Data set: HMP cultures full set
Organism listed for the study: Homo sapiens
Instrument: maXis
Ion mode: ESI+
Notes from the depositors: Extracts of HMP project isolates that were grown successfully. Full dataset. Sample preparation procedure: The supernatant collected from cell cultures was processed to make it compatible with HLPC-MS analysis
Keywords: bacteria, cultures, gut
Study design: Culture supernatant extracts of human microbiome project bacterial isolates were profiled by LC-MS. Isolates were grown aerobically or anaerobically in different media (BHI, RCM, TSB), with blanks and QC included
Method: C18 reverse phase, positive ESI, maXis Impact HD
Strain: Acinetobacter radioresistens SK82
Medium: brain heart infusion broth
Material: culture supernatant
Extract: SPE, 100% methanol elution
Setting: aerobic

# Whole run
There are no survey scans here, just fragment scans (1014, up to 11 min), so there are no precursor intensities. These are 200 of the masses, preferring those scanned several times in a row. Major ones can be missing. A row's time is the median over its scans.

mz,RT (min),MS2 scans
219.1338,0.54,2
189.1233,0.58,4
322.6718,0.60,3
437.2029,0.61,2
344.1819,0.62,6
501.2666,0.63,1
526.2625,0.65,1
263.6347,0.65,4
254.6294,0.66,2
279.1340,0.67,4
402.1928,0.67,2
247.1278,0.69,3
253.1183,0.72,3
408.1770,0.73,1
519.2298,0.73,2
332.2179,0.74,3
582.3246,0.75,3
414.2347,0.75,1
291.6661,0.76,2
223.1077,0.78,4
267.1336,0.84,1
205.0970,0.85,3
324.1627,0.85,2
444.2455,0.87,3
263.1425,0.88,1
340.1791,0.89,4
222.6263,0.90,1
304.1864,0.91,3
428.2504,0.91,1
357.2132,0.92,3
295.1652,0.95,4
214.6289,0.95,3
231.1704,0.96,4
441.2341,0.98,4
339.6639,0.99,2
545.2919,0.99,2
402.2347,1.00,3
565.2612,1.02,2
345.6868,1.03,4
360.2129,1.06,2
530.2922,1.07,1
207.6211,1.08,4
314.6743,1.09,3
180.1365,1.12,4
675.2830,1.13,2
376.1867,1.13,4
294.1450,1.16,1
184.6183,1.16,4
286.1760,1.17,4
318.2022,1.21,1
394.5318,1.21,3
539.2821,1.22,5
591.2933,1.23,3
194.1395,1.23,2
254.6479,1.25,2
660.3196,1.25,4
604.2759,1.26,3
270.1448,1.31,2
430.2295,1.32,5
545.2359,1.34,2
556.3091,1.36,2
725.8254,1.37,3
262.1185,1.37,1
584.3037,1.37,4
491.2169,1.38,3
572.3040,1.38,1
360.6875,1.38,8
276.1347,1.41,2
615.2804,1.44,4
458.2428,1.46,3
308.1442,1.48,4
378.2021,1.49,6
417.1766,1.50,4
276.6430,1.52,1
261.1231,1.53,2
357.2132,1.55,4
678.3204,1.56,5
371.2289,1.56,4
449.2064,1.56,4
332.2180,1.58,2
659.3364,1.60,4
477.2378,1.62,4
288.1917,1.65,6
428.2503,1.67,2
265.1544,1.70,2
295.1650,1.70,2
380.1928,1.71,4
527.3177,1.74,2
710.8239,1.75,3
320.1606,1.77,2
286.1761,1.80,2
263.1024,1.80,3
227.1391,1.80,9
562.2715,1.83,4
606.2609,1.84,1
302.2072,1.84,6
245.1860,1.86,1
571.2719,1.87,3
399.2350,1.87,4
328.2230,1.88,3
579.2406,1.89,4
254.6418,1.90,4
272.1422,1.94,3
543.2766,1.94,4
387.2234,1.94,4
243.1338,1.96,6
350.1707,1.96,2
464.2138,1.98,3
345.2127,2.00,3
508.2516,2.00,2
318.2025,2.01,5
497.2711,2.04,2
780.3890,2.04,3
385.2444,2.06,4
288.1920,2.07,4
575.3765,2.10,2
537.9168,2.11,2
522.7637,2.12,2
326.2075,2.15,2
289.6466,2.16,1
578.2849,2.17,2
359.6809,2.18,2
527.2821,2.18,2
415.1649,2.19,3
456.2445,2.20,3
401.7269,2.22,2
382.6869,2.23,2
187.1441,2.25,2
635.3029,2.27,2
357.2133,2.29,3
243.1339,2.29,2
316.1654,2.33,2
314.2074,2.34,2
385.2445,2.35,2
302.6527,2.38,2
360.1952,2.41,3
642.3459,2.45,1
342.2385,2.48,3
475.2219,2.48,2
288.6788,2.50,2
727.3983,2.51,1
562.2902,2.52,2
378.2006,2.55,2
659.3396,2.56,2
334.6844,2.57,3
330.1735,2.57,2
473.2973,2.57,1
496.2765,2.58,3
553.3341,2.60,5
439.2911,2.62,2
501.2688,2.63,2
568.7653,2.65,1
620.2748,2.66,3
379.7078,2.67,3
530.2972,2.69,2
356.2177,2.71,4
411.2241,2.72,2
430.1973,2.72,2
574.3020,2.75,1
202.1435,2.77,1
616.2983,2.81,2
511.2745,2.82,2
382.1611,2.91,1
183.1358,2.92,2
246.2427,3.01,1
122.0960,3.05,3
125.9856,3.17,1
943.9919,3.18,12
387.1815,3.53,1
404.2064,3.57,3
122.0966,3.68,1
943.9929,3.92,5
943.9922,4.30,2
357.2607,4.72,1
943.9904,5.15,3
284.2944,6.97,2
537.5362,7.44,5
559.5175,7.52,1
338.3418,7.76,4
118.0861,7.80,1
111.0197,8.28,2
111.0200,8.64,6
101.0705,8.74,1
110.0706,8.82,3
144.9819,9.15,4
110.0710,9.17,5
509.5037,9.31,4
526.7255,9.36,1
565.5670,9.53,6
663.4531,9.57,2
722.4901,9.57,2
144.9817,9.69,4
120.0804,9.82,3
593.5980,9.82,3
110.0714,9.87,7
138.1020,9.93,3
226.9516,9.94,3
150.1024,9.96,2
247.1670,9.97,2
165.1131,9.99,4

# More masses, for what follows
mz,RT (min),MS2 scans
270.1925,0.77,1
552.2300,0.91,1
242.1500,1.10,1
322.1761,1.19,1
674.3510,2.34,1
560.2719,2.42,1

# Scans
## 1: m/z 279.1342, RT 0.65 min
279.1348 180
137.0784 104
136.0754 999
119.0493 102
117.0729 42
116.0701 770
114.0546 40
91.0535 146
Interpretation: Neutral formula C14H18N2O4 ([M+H]+); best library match tyrosyl-proline, SMILES NC(Cc1ccc(O)cc1)C(=O)N1CCCC1C(=O)O. Compound class: Organic acids and derivatives / Carboxylic acids and derivatives.
Fragment ions:
91.0535 = C7H7+ benzyl/tropylium
114.0546 = C5H8NO2+ from *N1CCCC1C(=O)O
116.0701 = C5H10NO2+ from *N1CCCC1C(=O)O
119.0493 = C8H7O+
136.0754 = C8H10NO+ tyrosine immonium
279.1348 = C14H19N2O4+ precursor

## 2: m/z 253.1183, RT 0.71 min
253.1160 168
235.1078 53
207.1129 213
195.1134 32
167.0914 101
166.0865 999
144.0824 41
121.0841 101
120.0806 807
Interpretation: Formula C12H16N2O4, ion [M+H]+. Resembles Ser-phe (NC(CO)C(=O)NC(Cc1ccccc1)C(=O)O) but not peak for peak; possibly an isomer. (Organic acids and derivatives / Carboxylic acids and derivatives).
Fragment ions:
120.0806 = C8H10N+
166.0865 = C9H12NO2+
195.1134 = C10H15N2O2+
207.1129 = C11H15N2O2+
235.1078 = C12H15N2O3+
253.1160 = C12H17N2O4+ precursor

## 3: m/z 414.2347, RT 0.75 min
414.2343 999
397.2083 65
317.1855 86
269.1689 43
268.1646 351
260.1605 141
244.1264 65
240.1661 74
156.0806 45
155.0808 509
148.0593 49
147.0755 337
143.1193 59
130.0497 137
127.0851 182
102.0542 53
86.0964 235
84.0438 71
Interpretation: Tentatively CC(C)CC(NC(=O)CNC(=O)C1CCCN1)C(=O)NC(CCC(N)=O)C(=O)O or a related isomer (C18H31N5O6, [M+H]+). Likely class: Polypeptides.
Fragment ions:
84.0438 = C4H6NO+
86.0964 = C5H12N+
102.0542 = C4H8NO2+
130.0497 = C5H8NO3+
147.0755 = C5H11N2O3+
148.0593 = C5H10NO4+
155.0808 = C7H11N2O2+
156.0806 = C11H10N+
240.1661 = C7H22N5O4+
260.1605 = C11H22N3O4+
268.1646 = C13H22N3O3+
317.1855 = C16H23N5O2+•
397.2083 = C18H29N4O6+
414.2343 = C18H32N5O6+ precursor
Ranked candidates for C18H31N5O6 [M+H]+:
CC(C)CC(NC(=O)CNC(=O)C1CCCN1)C(=O)NC(CCC(N)=O)C(=O)O, p=0.23
CCC(C)C(NC(=O)CNC(=O)C1CCCN1)C(=O)NC(CCC(N)=O)C(=O)O (in silico), p=0.04
not listed, p=0.73

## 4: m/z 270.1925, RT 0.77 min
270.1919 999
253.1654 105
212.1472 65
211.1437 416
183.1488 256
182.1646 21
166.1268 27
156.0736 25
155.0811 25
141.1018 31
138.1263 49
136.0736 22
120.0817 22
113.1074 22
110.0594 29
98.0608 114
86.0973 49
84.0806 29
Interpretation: Tentatively cyclo(L-Leu-Arg), CC(C)CC1NC(=O)C(CCCNC(=N)N)NC1=O or a related isomer (C12H23N5O2, [M+H]+). Likely class: Carboxylic acids and derivatives.
Fragment ions:
84.0806 = C5H10N+
86.0973 = C5H12N+
98.0608 = C5H8NO+
110.0594 = C6H8NO+
113.1074 = C6H13N2+
120.0817 = C8H10N+
138.1263 = C9H16N+
141.1018 = C7H13N2O+
155.0811 = C7H11N2O2+
182.1646 = C10H20N3+
183.1488 = C10H19N2O+
211.1437 = C11H19N2O2+
253.1654 = C12H21N4O2+
270.1919 = C12H24N5O2+ precursor
Ranked candidates for C12H23N5O2 [M+H]+:
cyclo(L-Leu-Arg), CC(C)CC1NC(=O)C(CCCNC(=N)N)NC1=O, p=0.44
CCC(C)C1NC(=O)C(CCCNC(=N)N)NC1=O (in silico), p=0.07
not listed, p=0.49

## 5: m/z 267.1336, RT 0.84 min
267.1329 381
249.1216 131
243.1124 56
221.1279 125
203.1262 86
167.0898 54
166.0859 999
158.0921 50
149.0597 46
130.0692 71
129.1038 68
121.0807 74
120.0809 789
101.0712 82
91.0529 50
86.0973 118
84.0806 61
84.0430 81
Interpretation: Likely H-Thr-Phe-OH, CC(O)C(N)C(=O)NC(Cc1ccccc1)C(=O)O or a close isomer (C13H18N2O4, [M+H]+). Likely class: Carboxylic acids and derivatives.
Fragment ions:
84.0430 = C4H6NO+
84.0806 = C5H10N+
86.0973 = C5H12N+
91.0529 = C7H7+
101.0712 = C4H9N2O+
120.0809 = C8H10N+
149.0597 = C9H9O2+
166.0859 = C9H12NO2+
221.1279 = C12H17N2O2+
249.1216 = C13H17N2O3+
267.1329 = C13H19N2O4+ precursor

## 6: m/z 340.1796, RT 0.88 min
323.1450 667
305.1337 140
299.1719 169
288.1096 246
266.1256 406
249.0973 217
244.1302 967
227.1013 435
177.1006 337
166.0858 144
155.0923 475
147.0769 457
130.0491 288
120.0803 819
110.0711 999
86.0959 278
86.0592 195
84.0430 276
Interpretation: Likely Alogliptin, Cn1c(=O)cc(N2CCCC(N)C2)n(Cc2ccccc2C#N)c1=O or a close isomer (C18H21N5O2, [M+H]+). This scan alone may not settle the call.
Fragment ions:
86.0592 = C4H8NO+
86.0959 = C5H12N+
110.0711 = C5H8N3+
120.0803 = C8H10N+
155.0923 = C6H11N4O+
166.0858 = C9H12NO2+
244.1302 = C13H16N4O+•
299.1719 = C16H21N5O+•
Ranked candidates for C18H21N5O2 [M+H]+:
Alogliptin, Cn1c(=O)cc(N2CCCC(N)C2)n(Cc2ccccc2C#N)c1=O, p=0.44
not listed, p=0.56

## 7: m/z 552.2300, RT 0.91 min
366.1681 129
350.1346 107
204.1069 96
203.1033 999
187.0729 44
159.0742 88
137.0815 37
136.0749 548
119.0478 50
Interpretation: Tentatively CC(NC(=O)C(N)CC(=O)O)C(=O)NC(Cc1ccc(O)cc1)C(=O)N1CCCC1C(=O)NC(CO)C(=O)O or a related isomer (C24H33N5O10, [M+H]+). Likely class: Polypeptides.
Fragment ions:
136.0749 = C8H10NO+
203.1033 = C8H15N2O4+
350.1346 = C16H20N3O6+
366.1681 = C22H24NO4+

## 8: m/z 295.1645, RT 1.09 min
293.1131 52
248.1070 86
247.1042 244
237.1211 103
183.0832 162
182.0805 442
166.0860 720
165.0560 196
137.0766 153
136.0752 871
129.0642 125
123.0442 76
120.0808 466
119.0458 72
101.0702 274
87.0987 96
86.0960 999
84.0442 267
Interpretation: Likely H-Tyr-Leu-OH, CC(C)CC(NC(=O)C(N)Cc1ccc(O)cc1)C(=O)O or a close isomer (C15H22N2O4, [M+H]+). Likely class: Carboxylic acids and derivatives.
Fragment ions:
84.0442 = C4H6NO+
86.0960 = C5H12N+
101.0702 = C4H9N2O+
119.0458 = C3H7N2O3+
120.0808 = C8H10N+
123.0442 = C7H7O2+
136.0752 = C8H10NO+
165.0560 = C12H7N+•
166.0860 = C9H12NO2+
182.0805 = C9H12NO3+
237.1211 = C12H17N2O3+

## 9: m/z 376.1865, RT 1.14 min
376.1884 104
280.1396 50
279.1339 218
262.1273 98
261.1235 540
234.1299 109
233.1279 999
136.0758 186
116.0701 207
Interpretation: Likely Pro-Tyr-Pro, O=C(NC(Cc1ccc(O)cc1)C(=O)N1CCCC1C(=O)O)C1CCCN1 or a close isomer (C19H25N3O5, [M+H]+).
Fragment ions:
116.0701 = C5H10NO2+
136.0758 = C8H10NO+
233.1279 = C13H17N2O2+
261.1235 = C14H17N2O3+
279.1339 = C14H19N2O4+
376.1884 = C19H26N3O5+ precursor

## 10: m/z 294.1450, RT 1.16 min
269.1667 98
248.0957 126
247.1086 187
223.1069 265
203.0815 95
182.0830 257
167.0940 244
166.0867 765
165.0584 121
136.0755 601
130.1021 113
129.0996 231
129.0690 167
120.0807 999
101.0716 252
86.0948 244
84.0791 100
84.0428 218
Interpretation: Tentatively Ala-Gly-Phe, CC(N)C(=O)NCC(=O)NC(Cc1ccccc1)C(=O)O or a related isomer (C14H19N3O4, [M+H]+).
Fragment ions:
101.0716 = C4H9N2O+
120.0807 = C8H10N+
129.0690 = C10H9+
136.0755 = C8H10NO+
166.0867 = C9H12NO2+
167.0940 = C9H13NO2+•
182.0830 = C12H10N2+•
203.0815 = C11H11N2O2+
223.1069 = C11H15N2O3+
247.1086 = C13H15N2O3+
Ranked candidates for C14H19N3O4 [M+H]+:
Ala-Gly-Phe, CC(N)C(=O)NCC(=O)NC(Cc1ccccc1)C(=O)O, p=0.36
not listed, p=0.64

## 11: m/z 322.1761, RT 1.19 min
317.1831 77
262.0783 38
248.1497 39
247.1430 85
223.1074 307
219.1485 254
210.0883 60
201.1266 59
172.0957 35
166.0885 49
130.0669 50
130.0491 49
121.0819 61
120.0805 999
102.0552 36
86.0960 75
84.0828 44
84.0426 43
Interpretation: Likely Val-Phe-Gly, CC(C)C(N)C(=O)NC(Cc1ccccc1)C(=O)NCC(=O)O or a close isomer (C16H23N3O4, [M+H]+).
Fragment ions:
86.0960 = C5H12N+
120.0805 = C8H10N+
130.0491 = C5H8NO3+
201.1266 = C14H17O+
219.1485 = C13H19N2O+
223.1074 = C11H15N2O3+
247.1430 = C14H19N2O2+

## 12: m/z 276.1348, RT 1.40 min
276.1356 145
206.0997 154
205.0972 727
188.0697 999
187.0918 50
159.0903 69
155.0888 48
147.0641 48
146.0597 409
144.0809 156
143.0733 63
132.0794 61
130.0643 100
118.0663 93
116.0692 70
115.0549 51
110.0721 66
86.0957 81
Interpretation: Tentatively Alanyl-tryptophan, CC(N)C(=O)NC(Cc1c[nH]c2ccccc12)C(=O)O or a related isomer (C14H17N3O3, [M+H]+). Likely class: Carboxylic acids and derivatives.
Fragment ions:
86.0957 = C5H12N+
115.0549 = C9H7+
116.0692 = C5H10NO2+
130.0643 = C9H8N+
132.0794 = C9H10N+
144.0809 = C10H10N+
146.0597 = C9H8NO+
159.0903 = C10H11N2+
188.0697 = C11H10NO2+
205.0972 = C11H13N2O2+
276.1356 = C14H18N3O3+ precursor

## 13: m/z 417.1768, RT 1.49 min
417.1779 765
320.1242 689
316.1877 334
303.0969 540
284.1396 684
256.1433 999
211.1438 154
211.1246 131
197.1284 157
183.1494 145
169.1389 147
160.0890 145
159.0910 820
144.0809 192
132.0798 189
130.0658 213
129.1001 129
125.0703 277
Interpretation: Likely O=C(O)CC(NC(=O)C(Cc1c[nH]c2ccccc12)NC(=O)C1CCCN1)C(=O)O or a close isomer (C20H24N4O6, [M+H]+).
Fragment ions:
125.0703 = C6H9N2O+
130.0658 = C9H8N+
132.0798 = C9H10N+
144.0809 = C10H10N+
159.0910 = C10H11N2+
160.0890 = C11H12O+•
183.1494 = C10H19N2O+
197.1284 = C10H17N2O2+
211.1438 = C11H19N2O2+
256.1433 = C15H18N3O+
284.1396 = C16H18N3O2+
303.0969 = C15H15N2O5+
316.1877 = C17H24N4O2+•
320.1242 = C15H18N3O5+
417.1779 = C20H25N4O6+ precursor

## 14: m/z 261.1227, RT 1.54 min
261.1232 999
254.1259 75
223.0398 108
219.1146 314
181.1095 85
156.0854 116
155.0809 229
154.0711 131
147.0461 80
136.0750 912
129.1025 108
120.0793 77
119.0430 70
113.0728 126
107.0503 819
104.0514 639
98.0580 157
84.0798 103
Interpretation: Tentatively cyclo(tyrosyl-prolyl), O=C1NC(Cc2ccc(O)cc2)C(=O)N2CCCC12 or a related isomer (C14H16N2O3, [M+H]+).

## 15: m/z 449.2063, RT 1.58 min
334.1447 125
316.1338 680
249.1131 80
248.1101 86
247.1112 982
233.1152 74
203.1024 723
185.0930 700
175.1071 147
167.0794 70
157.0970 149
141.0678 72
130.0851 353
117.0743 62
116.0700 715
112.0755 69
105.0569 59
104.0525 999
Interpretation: Likely CSCCC(NC(=O)C(NC(=O)C(N)C(C)O)C(C)O)C(=O)N1CCCC1C(=O)O or a close isomer (C18H32N4O7S, [M+H]+). Likely class: Carboxylic acids and derivatives.
Fragment ions:
104.0525 = C4H10NS+
112.0755 = C6H10NO+
116.0700 = C5H10NO2+
130.0851 = C6H12NO2+
157.0970 = C7H13N2O2+
175.1071 = C7H15N2O3+
185.0930 = C8H13N2O3+
203.1024 = C8H15N2O4+
247.1112 = C10H19N2O3S+

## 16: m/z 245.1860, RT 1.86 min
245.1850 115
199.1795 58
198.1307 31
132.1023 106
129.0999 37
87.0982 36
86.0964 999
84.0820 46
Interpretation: Likely H-Ile-Leu-OH, CCC(C)C(N)C(=O)NC(CC(C)C)C(=O)O or a close isomer (C12H24N2O3, [M+H]+). Likely class: Carboxylic acids and derivatives.
Fragment ions:
86.0964 = C5H12N+
132.1023 = C6H14NO2+
199.1795 = C11H23N2O+
245.1850 = C12H25N2O3+ precursor

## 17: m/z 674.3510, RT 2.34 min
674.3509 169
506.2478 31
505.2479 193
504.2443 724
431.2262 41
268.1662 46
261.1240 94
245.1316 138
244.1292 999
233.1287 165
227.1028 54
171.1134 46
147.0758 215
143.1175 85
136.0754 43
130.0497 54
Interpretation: Tentatively CC(N)C(=O)NC(C(=O)N1CCCC1C(=O)NC(Cc1ccc(O)cc1)C(=O)N1CCCC1C(=O)NC(CCC(N)=O)C(=O)O)C(C)C or a related isomer (C32H47N7O9, [M+H]+).
Fragment ions:
130.0497 = C5H8NO3+
136.0754 = C8H10NO+
143.1175 = C7H15N2O+
147.0758 = C5H11N2O3+
171.1134 = C8H15N2O2+
233.1287 = C13H17N2O2+
261.1240 = C14H17N2O3+

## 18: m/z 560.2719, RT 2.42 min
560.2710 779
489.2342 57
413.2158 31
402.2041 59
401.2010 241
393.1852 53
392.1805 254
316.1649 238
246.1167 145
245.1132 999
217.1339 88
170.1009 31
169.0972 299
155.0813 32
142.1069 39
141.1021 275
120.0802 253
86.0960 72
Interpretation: Likely CC(N)C(=O)N1CCCC1C(=O)NC(Cc1ccccc1)C(=O)N1CCCC1C(=O)NC(CCC(=O)O)C(=O)O or a close isomer (C27H37N5O8, [M+H]+). Likely class: Polypeptides.
Fragment ions:
86.0960 = C5H12N+
120.0802 = C8H10N+
141.1021 = C7H13N2O+
169.0972 = C8H13N2O2+
217.1339 = C13H17N2O+
245.1132 = C10H17N2O5+
316.1649 = C17H22N3O3+
392.1805 = C19H26N3O6+
401.2010 = C17H29N4O7+
489.2342 = C24H33N4O7+
560.2710 = C27H38N5O8+ precursor

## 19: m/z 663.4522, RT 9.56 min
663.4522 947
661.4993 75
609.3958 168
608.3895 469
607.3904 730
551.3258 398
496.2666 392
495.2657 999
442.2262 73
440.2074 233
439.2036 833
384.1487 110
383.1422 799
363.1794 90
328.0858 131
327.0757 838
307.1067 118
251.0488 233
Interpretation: C42H63O4P, [M+H]+: Tris(2,4-di-tert-butylphenyl)phosphate or an isomer (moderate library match). CC(C)(C)c1cc(C(C)(C)C)ccc1OP(=O)(Oc1ccc(C(C)(C)C)cc1C(C)(C)C)Oc1ccc(C(C)(C)C)cc1C(C)(C)C. Compound class: Organic phosphoric acids and derivatives.
Fragment ions:
327.0757 = C18H16O4P+
383.1422 = C22H24O4P+
384.1487 = C22H25O4P+•
439.2036 = C26H32O4P+
495.2657 = C30H40O4P+
551.3258 = C34H48O4P+
607.3904 = C38H56O4P+
663.4522 = C42H64O4P+ precursor

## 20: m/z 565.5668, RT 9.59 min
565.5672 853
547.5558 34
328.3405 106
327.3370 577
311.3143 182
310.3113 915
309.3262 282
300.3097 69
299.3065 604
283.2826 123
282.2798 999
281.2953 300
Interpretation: Likely N-[2-(hexadecanoylamino)ethyl]octadecanamide, CCCCCCCCCCCCCCCCCC(=O)NCCNC(=O)CCCCCCCCCCCCCCC or a close isomer (C36H72N2O2, [M+H]+). Likely class: Fatty Acyls.
Fragment ions:
281.2953 = C18H37N2+
282.2798 = C18H36NO+
299.3065 = C18H39N2O+
309.3262 = C20H41N2+
310.3113 = C20H40NO+
327.3370 = C20H43N2O+
565.5672 = C36H73N2O2+ precursor

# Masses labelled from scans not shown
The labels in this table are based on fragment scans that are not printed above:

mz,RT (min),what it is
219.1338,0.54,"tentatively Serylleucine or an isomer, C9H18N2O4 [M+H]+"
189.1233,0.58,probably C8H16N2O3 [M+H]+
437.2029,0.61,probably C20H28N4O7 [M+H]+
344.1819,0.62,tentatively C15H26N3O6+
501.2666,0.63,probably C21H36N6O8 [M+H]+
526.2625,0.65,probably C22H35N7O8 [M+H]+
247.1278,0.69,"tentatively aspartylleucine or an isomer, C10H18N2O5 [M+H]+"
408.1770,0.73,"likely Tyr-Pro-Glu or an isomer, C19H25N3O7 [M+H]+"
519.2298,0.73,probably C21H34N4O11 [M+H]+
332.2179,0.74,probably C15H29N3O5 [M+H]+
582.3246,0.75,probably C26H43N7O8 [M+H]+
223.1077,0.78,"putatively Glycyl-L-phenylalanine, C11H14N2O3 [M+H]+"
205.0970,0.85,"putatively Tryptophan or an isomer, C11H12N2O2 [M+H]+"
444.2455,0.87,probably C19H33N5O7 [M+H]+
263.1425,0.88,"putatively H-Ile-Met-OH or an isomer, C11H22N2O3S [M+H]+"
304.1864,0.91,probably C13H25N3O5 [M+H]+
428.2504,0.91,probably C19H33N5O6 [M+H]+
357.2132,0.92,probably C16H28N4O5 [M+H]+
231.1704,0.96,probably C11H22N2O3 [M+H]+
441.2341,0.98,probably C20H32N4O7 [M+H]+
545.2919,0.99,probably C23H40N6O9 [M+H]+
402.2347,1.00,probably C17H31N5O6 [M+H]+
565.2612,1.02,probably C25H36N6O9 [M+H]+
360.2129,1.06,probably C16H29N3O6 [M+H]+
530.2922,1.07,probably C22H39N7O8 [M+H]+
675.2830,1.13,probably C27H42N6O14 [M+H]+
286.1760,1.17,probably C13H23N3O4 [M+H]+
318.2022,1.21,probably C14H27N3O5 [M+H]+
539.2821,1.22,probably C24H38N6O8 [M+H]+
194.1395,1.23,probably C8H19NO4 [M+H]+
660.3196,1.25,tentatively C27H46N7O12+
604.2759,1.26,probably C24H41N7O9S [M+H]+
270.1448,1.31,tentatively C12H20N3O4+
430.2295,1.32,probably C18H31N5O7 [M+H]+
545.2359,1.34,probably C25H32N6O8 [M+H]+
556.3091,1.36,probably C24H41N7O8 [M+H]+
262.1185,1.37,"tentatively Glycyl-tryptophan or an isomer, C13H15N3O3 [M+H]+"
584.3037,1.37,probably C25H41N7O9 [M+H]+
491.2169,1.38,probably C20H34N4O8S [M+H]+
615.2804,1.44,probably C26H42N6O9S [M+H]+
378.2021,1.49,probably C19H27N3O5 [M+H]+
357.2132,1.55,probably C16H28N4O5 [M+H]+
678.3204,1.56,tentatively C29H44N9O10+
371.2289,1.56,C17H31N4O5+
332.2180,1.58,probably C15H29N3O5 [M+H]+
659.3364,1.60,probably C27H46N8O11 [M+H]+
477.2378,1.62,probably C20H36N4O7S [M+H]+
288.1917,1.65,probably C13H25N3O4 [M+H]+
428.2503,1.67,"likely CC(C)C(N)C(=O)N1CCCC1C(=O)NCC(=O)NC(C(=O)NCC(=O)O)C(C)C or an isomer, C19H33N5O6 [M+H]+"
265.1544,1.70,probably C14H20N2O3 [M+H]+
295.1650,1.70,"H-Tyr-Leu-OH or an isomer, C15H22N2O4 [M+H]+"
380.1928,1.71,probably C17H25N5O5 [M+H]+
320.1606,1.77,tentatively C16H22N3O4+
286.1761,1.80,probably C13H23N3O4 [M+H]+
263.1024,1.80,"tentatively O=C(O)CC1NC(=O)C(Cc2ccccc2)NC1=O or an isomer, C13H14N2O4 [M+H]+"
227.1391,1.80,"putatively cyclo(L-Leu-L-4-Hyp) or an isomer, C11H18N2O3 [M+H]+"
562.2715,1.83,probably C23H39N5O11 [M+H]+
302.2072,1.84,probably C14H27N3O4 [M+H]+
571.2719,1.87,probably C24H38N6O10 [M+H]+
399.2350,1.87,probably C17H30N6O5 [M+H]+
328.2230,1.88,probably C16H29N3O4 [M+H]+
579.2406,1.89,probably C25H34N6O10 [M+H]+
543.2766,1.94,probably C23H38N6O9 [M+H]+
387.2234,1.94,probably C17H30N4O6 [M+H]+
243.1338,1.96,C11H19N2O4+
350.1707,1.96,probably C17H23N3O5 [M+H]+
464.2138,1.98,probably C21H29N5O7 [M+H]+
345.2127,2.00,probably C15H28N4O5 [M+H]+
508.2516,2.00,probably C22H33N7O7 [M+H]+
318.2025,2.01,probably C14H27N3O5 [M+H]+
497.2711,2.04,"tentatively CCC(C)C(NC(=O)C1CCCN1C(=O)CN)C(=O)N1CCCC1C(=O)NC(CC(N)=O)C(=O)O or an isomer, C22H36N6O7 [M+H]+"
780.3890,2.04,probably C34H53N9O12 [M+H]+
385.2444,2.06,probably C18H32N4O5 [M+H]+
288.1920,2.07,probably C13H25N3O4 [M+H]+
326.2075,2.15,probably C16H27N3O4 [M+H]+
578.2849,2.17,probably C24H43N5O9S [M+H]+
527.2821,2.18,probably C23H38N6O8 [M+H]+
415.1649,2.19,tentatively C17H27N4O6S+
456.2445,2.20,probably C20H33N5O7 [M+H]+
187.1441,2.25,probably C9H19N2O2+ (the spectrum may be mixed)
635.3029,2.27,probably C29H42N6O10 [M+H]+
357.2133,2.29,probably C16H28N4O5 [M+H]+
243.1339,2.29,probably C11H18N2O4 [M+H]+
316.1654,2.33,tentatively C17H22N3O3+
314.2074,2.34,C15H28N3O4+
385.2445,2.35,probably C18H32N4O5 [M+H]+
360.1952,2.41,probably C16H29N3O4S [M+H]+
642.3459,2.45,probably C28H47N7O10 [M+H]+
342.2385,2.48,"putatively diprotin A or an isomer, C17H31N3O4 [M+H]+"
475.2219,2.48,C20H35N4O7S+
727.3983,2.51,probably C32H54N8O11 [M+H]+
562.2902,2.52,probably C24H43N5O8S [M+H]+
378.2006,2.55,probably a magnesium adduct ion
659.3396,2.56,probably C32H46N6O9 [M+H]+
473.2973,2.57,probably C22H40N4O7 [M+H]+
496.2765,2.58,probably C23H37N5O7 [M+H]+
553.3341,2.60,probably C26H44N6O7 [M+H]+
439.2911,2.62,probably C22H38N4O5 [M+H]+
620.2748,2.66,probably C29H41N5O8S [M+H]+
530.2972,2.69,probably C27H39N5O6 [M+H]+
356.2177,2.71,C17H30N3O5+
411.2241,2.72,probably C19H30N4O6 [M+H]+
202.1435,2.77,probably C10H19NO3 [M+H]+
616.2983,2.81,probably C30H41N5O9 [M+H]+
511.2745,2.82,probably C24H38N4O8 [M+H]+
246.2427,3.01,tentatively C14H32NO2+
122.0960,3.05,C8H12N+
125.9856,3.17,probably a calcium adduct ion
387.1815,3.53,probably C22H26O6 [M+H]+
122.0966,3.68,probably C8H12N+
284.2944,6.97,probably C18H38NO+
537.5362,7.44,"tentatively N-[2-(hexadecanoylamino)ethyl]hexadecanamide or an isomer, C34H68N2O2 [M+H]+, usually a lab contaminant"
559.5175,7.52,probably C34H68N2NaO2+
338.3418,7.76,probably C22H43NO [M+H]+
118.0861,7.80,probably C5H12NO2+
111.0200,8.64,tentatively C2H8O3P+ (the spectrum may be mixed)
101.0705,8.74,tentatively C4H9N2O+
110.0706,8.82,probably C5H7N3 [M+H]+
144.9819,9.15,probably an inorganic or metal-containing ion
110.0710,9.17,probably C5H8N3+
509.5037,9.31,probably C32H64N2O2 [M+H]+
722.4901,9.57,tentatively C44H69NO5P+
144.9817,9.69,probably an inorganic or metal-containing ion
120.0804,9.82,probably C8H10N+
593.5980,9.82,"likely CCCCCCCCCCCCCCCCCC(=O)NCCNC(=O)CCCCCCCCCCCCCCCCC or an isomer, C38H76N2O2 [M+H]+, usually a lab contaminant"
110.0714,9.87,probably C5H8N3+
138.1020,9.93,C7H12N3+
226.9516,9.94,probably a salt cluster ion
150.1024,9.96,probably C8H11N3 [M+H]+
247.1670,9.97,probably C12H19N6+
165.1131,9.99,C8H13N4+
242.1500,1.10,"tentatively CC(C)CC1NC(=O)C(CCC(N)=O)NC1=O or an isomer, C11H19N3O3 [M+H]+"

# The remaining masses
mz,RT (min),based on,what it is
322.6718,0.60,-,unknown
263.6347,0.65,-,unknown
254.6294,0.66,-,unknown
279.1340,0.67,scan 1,"putatively tyrosyl-proline, C14H18N2O4 [M+H]+"
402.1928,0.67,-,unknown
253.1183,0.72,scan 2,"tentatively Ser-phe or an isomer, C12H16N2O4 [M+H]+"
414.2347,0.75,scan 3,"tentatively CC(C)CC(NC(=O)CNC(=O)C1CCCN1)C(=O)NC(CCC(N)=O)C(=O)O or an isomer, C18H31N5O6 [M+H]+"
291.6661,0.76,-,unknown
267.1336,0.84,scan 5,"likely H-Thr-Phe-OH or an isomer, C13H18N2O4 [M+H]+"
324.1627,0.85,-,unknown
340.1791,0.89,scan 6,"likely Alogliptin or an isomer, C18H21N5O2 [M+H]+"
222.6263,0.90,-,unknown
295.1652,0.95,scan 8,"likely H-Tyr-Leu-OH or an isomer, C15H22N2O4 [M+H]+"
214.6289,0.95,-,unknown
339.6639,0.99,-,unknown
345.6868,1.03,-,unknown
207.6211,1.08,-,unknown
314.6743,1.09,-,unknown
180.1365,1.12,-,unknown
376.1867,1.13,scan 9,"likely Pro-Tyr-Pro or an isomer, C19H25N3O5 [M+H]+"
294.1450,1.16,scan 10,"tentatively Ala-Gly-Phe or an isomer, C14H19N3O4 [M+H]+"
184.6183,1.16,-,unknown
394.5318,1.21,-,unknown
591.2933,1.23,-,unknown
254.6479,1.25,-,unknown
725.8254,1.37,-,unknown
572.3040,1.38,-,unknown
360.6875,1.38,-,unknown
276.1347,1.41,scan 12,"tentatively Alanyl-tryptophan or an isomer, C14H17N3O3 [M+H]+"
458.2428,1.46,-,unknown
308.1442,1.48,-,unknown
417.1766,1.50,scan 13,"likely O=C(O)CC(NC(=O)C(Cc1c[nH]c2ccccc12)NC(=O)C1CCCN1)C(=O)O or an isomer, C20H24N4O6 [M+H]+"
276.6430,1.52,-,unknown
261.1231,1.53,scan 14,"tentatively cyclo(tyrosyl-prolyl) or an isomer, C14H16N2O3 [M+H]+"
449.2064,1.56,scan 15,"likely CSCCC(NC(=O)C(NC(=O)C(N)C(C)O)C(C)O)C(=O)N1CCCC1C(=O)O or an isomer, C18H32N4O7S [M+H]+"
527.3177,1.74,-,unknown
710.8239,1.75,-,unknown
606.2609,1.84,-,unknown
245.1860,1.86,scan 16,"likely H-Ile-Leu-OH or an isomer, C12H24N2O3 [M+H]+"
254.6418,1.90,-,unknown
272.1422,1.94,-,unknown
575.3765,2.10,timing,probably [2M+H]+ of the molecule that gives 288.1920 (C13H25N3O4)
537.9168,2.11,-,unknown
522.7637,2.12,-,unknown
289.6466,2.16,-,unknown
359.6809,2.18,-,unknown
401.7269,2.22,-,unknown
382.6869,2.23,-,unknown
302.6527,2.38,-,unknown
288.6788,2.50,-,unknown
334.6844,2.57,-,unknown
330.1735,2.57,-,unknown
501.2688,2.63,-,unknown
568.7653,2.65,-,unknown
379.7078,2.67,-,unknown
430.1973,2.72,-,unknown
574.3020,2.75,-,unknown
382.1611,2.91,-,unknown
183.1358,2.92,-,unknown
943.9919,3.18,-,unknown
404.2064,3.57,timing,probably [M+NH4]+ of the molecule that gives 387.1815 (C22H26O6)
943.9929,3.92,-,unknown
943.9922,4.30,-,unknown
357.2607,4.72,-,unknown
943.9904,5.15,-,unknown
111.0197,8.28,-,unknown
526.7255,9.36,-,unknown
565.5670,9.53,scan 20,"likely N-[2-(hexadecanoylamino)ethyl]octadecanamide or an isomer, C36H72N2O2 [M+H]+, usually a lab contaminant"
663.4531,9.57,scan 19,"tentatively Tris(2,4-di-tert-butylphenyl)phosphate or an isomer, C42H63O4P [M+H]+, usually a lab contaminant"
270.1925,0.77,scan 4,"tentatively cyclo(L-Leu-Arg) or an isomer, C12H23N5O2 [M+H]+"
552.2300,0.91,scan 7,"tentatively CC(NC(=O)C(N)CC(=O)O)C(=O)NC(Cc1ccc(O)cc1)C(=O)N1CCCC1C(=O)NC(CO)C(=O)O or an isomer, C24H33N5O10 [M+H]+"
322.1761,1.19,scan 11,"likely Val-Phe-Gly or an isomer, C16H23N3O4 [M+H]+"
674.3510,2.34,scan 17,"tentatively CC(N)C(=O)NC(C(=O)N1CCCC1C(=O)NC(Cc1ccc(O)cc1)C(=O)N1CCCC1C(=O)NC(CCC(N)=O)C(=O)O)C(C)C or an isomer, C32H47N7O9 [M+H]+"
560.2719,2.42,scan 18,"likely CC(N)C(=O)N1CCCC1C(=O)NC(Cc1ccccc1)C(=O)N1CCCC1C(=O)NC(CCC(=O)O)C(=O)O or an isomer, C27H37N5O8 [M+H]+"

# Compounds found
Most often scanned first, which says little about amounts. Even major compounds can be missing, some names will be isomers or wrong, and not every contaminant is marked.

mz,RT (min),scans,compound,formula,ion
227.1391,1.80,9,putatively cyclo(L-Leu-L-4-Hyp) or an isomer,C11H18N2O3,[M+H]+
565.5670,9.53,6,"likely N-[2-(hexadecanoylamino)ethyl]octadecanamide or an isomer, usually a lab contaminant",C36H72N2O2,[M+H]+
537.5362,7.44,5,"tentatively N-[2-(hexadecanoylamino)ethyl]hexadecanamide or an isomer, usually a lab contaminant",C34H68N2O2,[M+H]+
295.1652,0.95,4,likely H-Tyr-Leu-OH or an isomer,C15H22N2O4,[M+H]+
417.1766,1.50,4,likely O=C(O)CC(NC(=O)C(Cc1c[nH]c2ccccc12)NC(=O)C1CCCN1)C(=O)O or an isomer,C20H24N4O6,[M+H]+
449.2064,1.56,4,likely CSCCC(NC(=O)C(NC(=O)C(N)C(C)O)C(C)O)C(=O)N1CCCC1C(=O)O or an isomer,C18H32N4O7S,[M+H]+
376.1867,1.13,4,likely Pro-Tyr-Pro or an isomer,C19H25N3O5,[M+H]+
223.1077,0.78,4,putatively Glycyl-L-phenylalanine,C11H14N2O3,[M+H]+
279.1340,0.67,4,putatively tyrosyl-proline,C14H18N2O4,[M+H]+
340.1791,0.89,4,likely Alogliptin or an isomer,C18H21N5O2,[M+H]+
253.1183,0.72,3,tentatively Ser-phe or an isomer,C12H16N2O4,[M+H]+
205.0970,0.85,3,putatively Tryptophan or an isomer,C11H12N2O2,[M+H]+
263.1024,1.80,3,tentatively O=C(O)CC1NC(=O)C(Cc2ccccc2)NC1=O or an isomer,C13H14N2O4,[M+H]+
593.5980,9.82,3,"likely CCCCCCCCCCCCCCCCCC(=O)NCCNC(=O)CCCCCCCCCCCCCCCCC or an isomer, usually a lab contaminant",C38H76N2O2,[M+H]+
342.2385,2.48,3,putatively diprotin A or an isomer,C17H31N3O4,[M+H]+
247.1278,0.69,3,tentatively aspartylleucine or an isomer,C10H18N2O5,[M+H]+
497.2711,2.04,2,tentatively CCC(C)C(NC(=O)C1CCCN1C(=O)CN)C(=O)N1CCCC1C(=O)NC(CC(N)=O)C(=O)O or an isomer,C22H36N6O7,[M+H]+
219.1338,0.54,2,tentatively Serylleucine or an isomer,C9H18N2O4,[M+H]+
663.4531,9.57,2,"tentatively Tris(2,4-di-tert-butylphenyl)phosphate or an isomer, usually a lab contaminant",C42H63O4P,[M+H]+
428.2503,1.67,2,likely CC(C)C(N)C(=O)N1CCCC1C(=O)NCC(=O)NC(C(=O)NCC(=O)O)C(C)C or an isomer,C19H33N5O6,[M+H]+
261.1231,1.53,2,tentatively cyclo(tyrosyl-prolyl) or an isomer,C14H16N2O3,[M+H]+
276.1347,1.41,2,tentatively Alanyl-tryptophan or an isomer,C14H17N3O3,[M+H]+
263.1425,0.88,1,putatively H-Ile-Met-OH or an isomer,C11H22N2O3S,[M+H]+
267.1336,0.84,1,likely H-Thr-Phe-OH or an isomer,C13H18N2O4,[M+H]+
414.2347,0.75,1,tentatively CC(C)CC(NC(=O)CNC(=O)C1CCCN1)C(=O)NC(CCC(N)=O)C(=O)O or an isomer,C18H31N5O6,[M+H]+
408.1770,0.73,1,likely Tyr-Pro-Glu or an isomer,C19H25N3O7,[M+H]+
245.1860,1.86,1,likely H-Ile-Leu-OH or an isomer,C12H24N2O3,[M+H]+
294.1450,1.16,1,tentatively Ala-Gly-Phe or an isomer,C14H19N3O4,[M+H]+
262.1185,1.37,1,tentatively Glycyl-tryptophan or an isomer,C13H15N3O3,[M+H]+
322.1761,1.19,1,likely Val-Phe-Gly or an isomer,C16H23N3O4,[M+H]+
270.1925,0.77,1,tentatively cyclo(L-Leu-Arg) or an isomer,C12H23N5O2,[M+H]+
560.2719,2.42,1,likely CC(N)C(=O)N1CCCC1C(=O)NC(Cc1ccccc1)C(=O)N1CCCC1C(=O)NC(CCC(=O)O)C(=O)O or an isomer,C27H37N5O8,[M+H]+
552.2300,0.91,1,tentatively CC(NC(=O)C(N)CC(=O)O)C(=O)NC(Cc1ccc(O)cc1)C(=O)N1CCCC1C(=O)NC(CO)C(=O)O or an isomer,C24H33N5O10,[M+H]+
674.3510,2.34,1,tentatively CC(N)C(=O)NC(C(=O)N1CCCC1C(=O)NC(Cc1ccc(O)cc1)C(=O)N1CCCC1C(=O)NC(CCC(N)=O)C(=O)O)C(C)C or an isomer,C32H47N7O9,[M+H]+
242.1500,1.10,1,tentatively CC(C)CC1NC(=O)C(CCC(N)=O)NC1=O or an isomer,C11H19N3O3,[M+H]+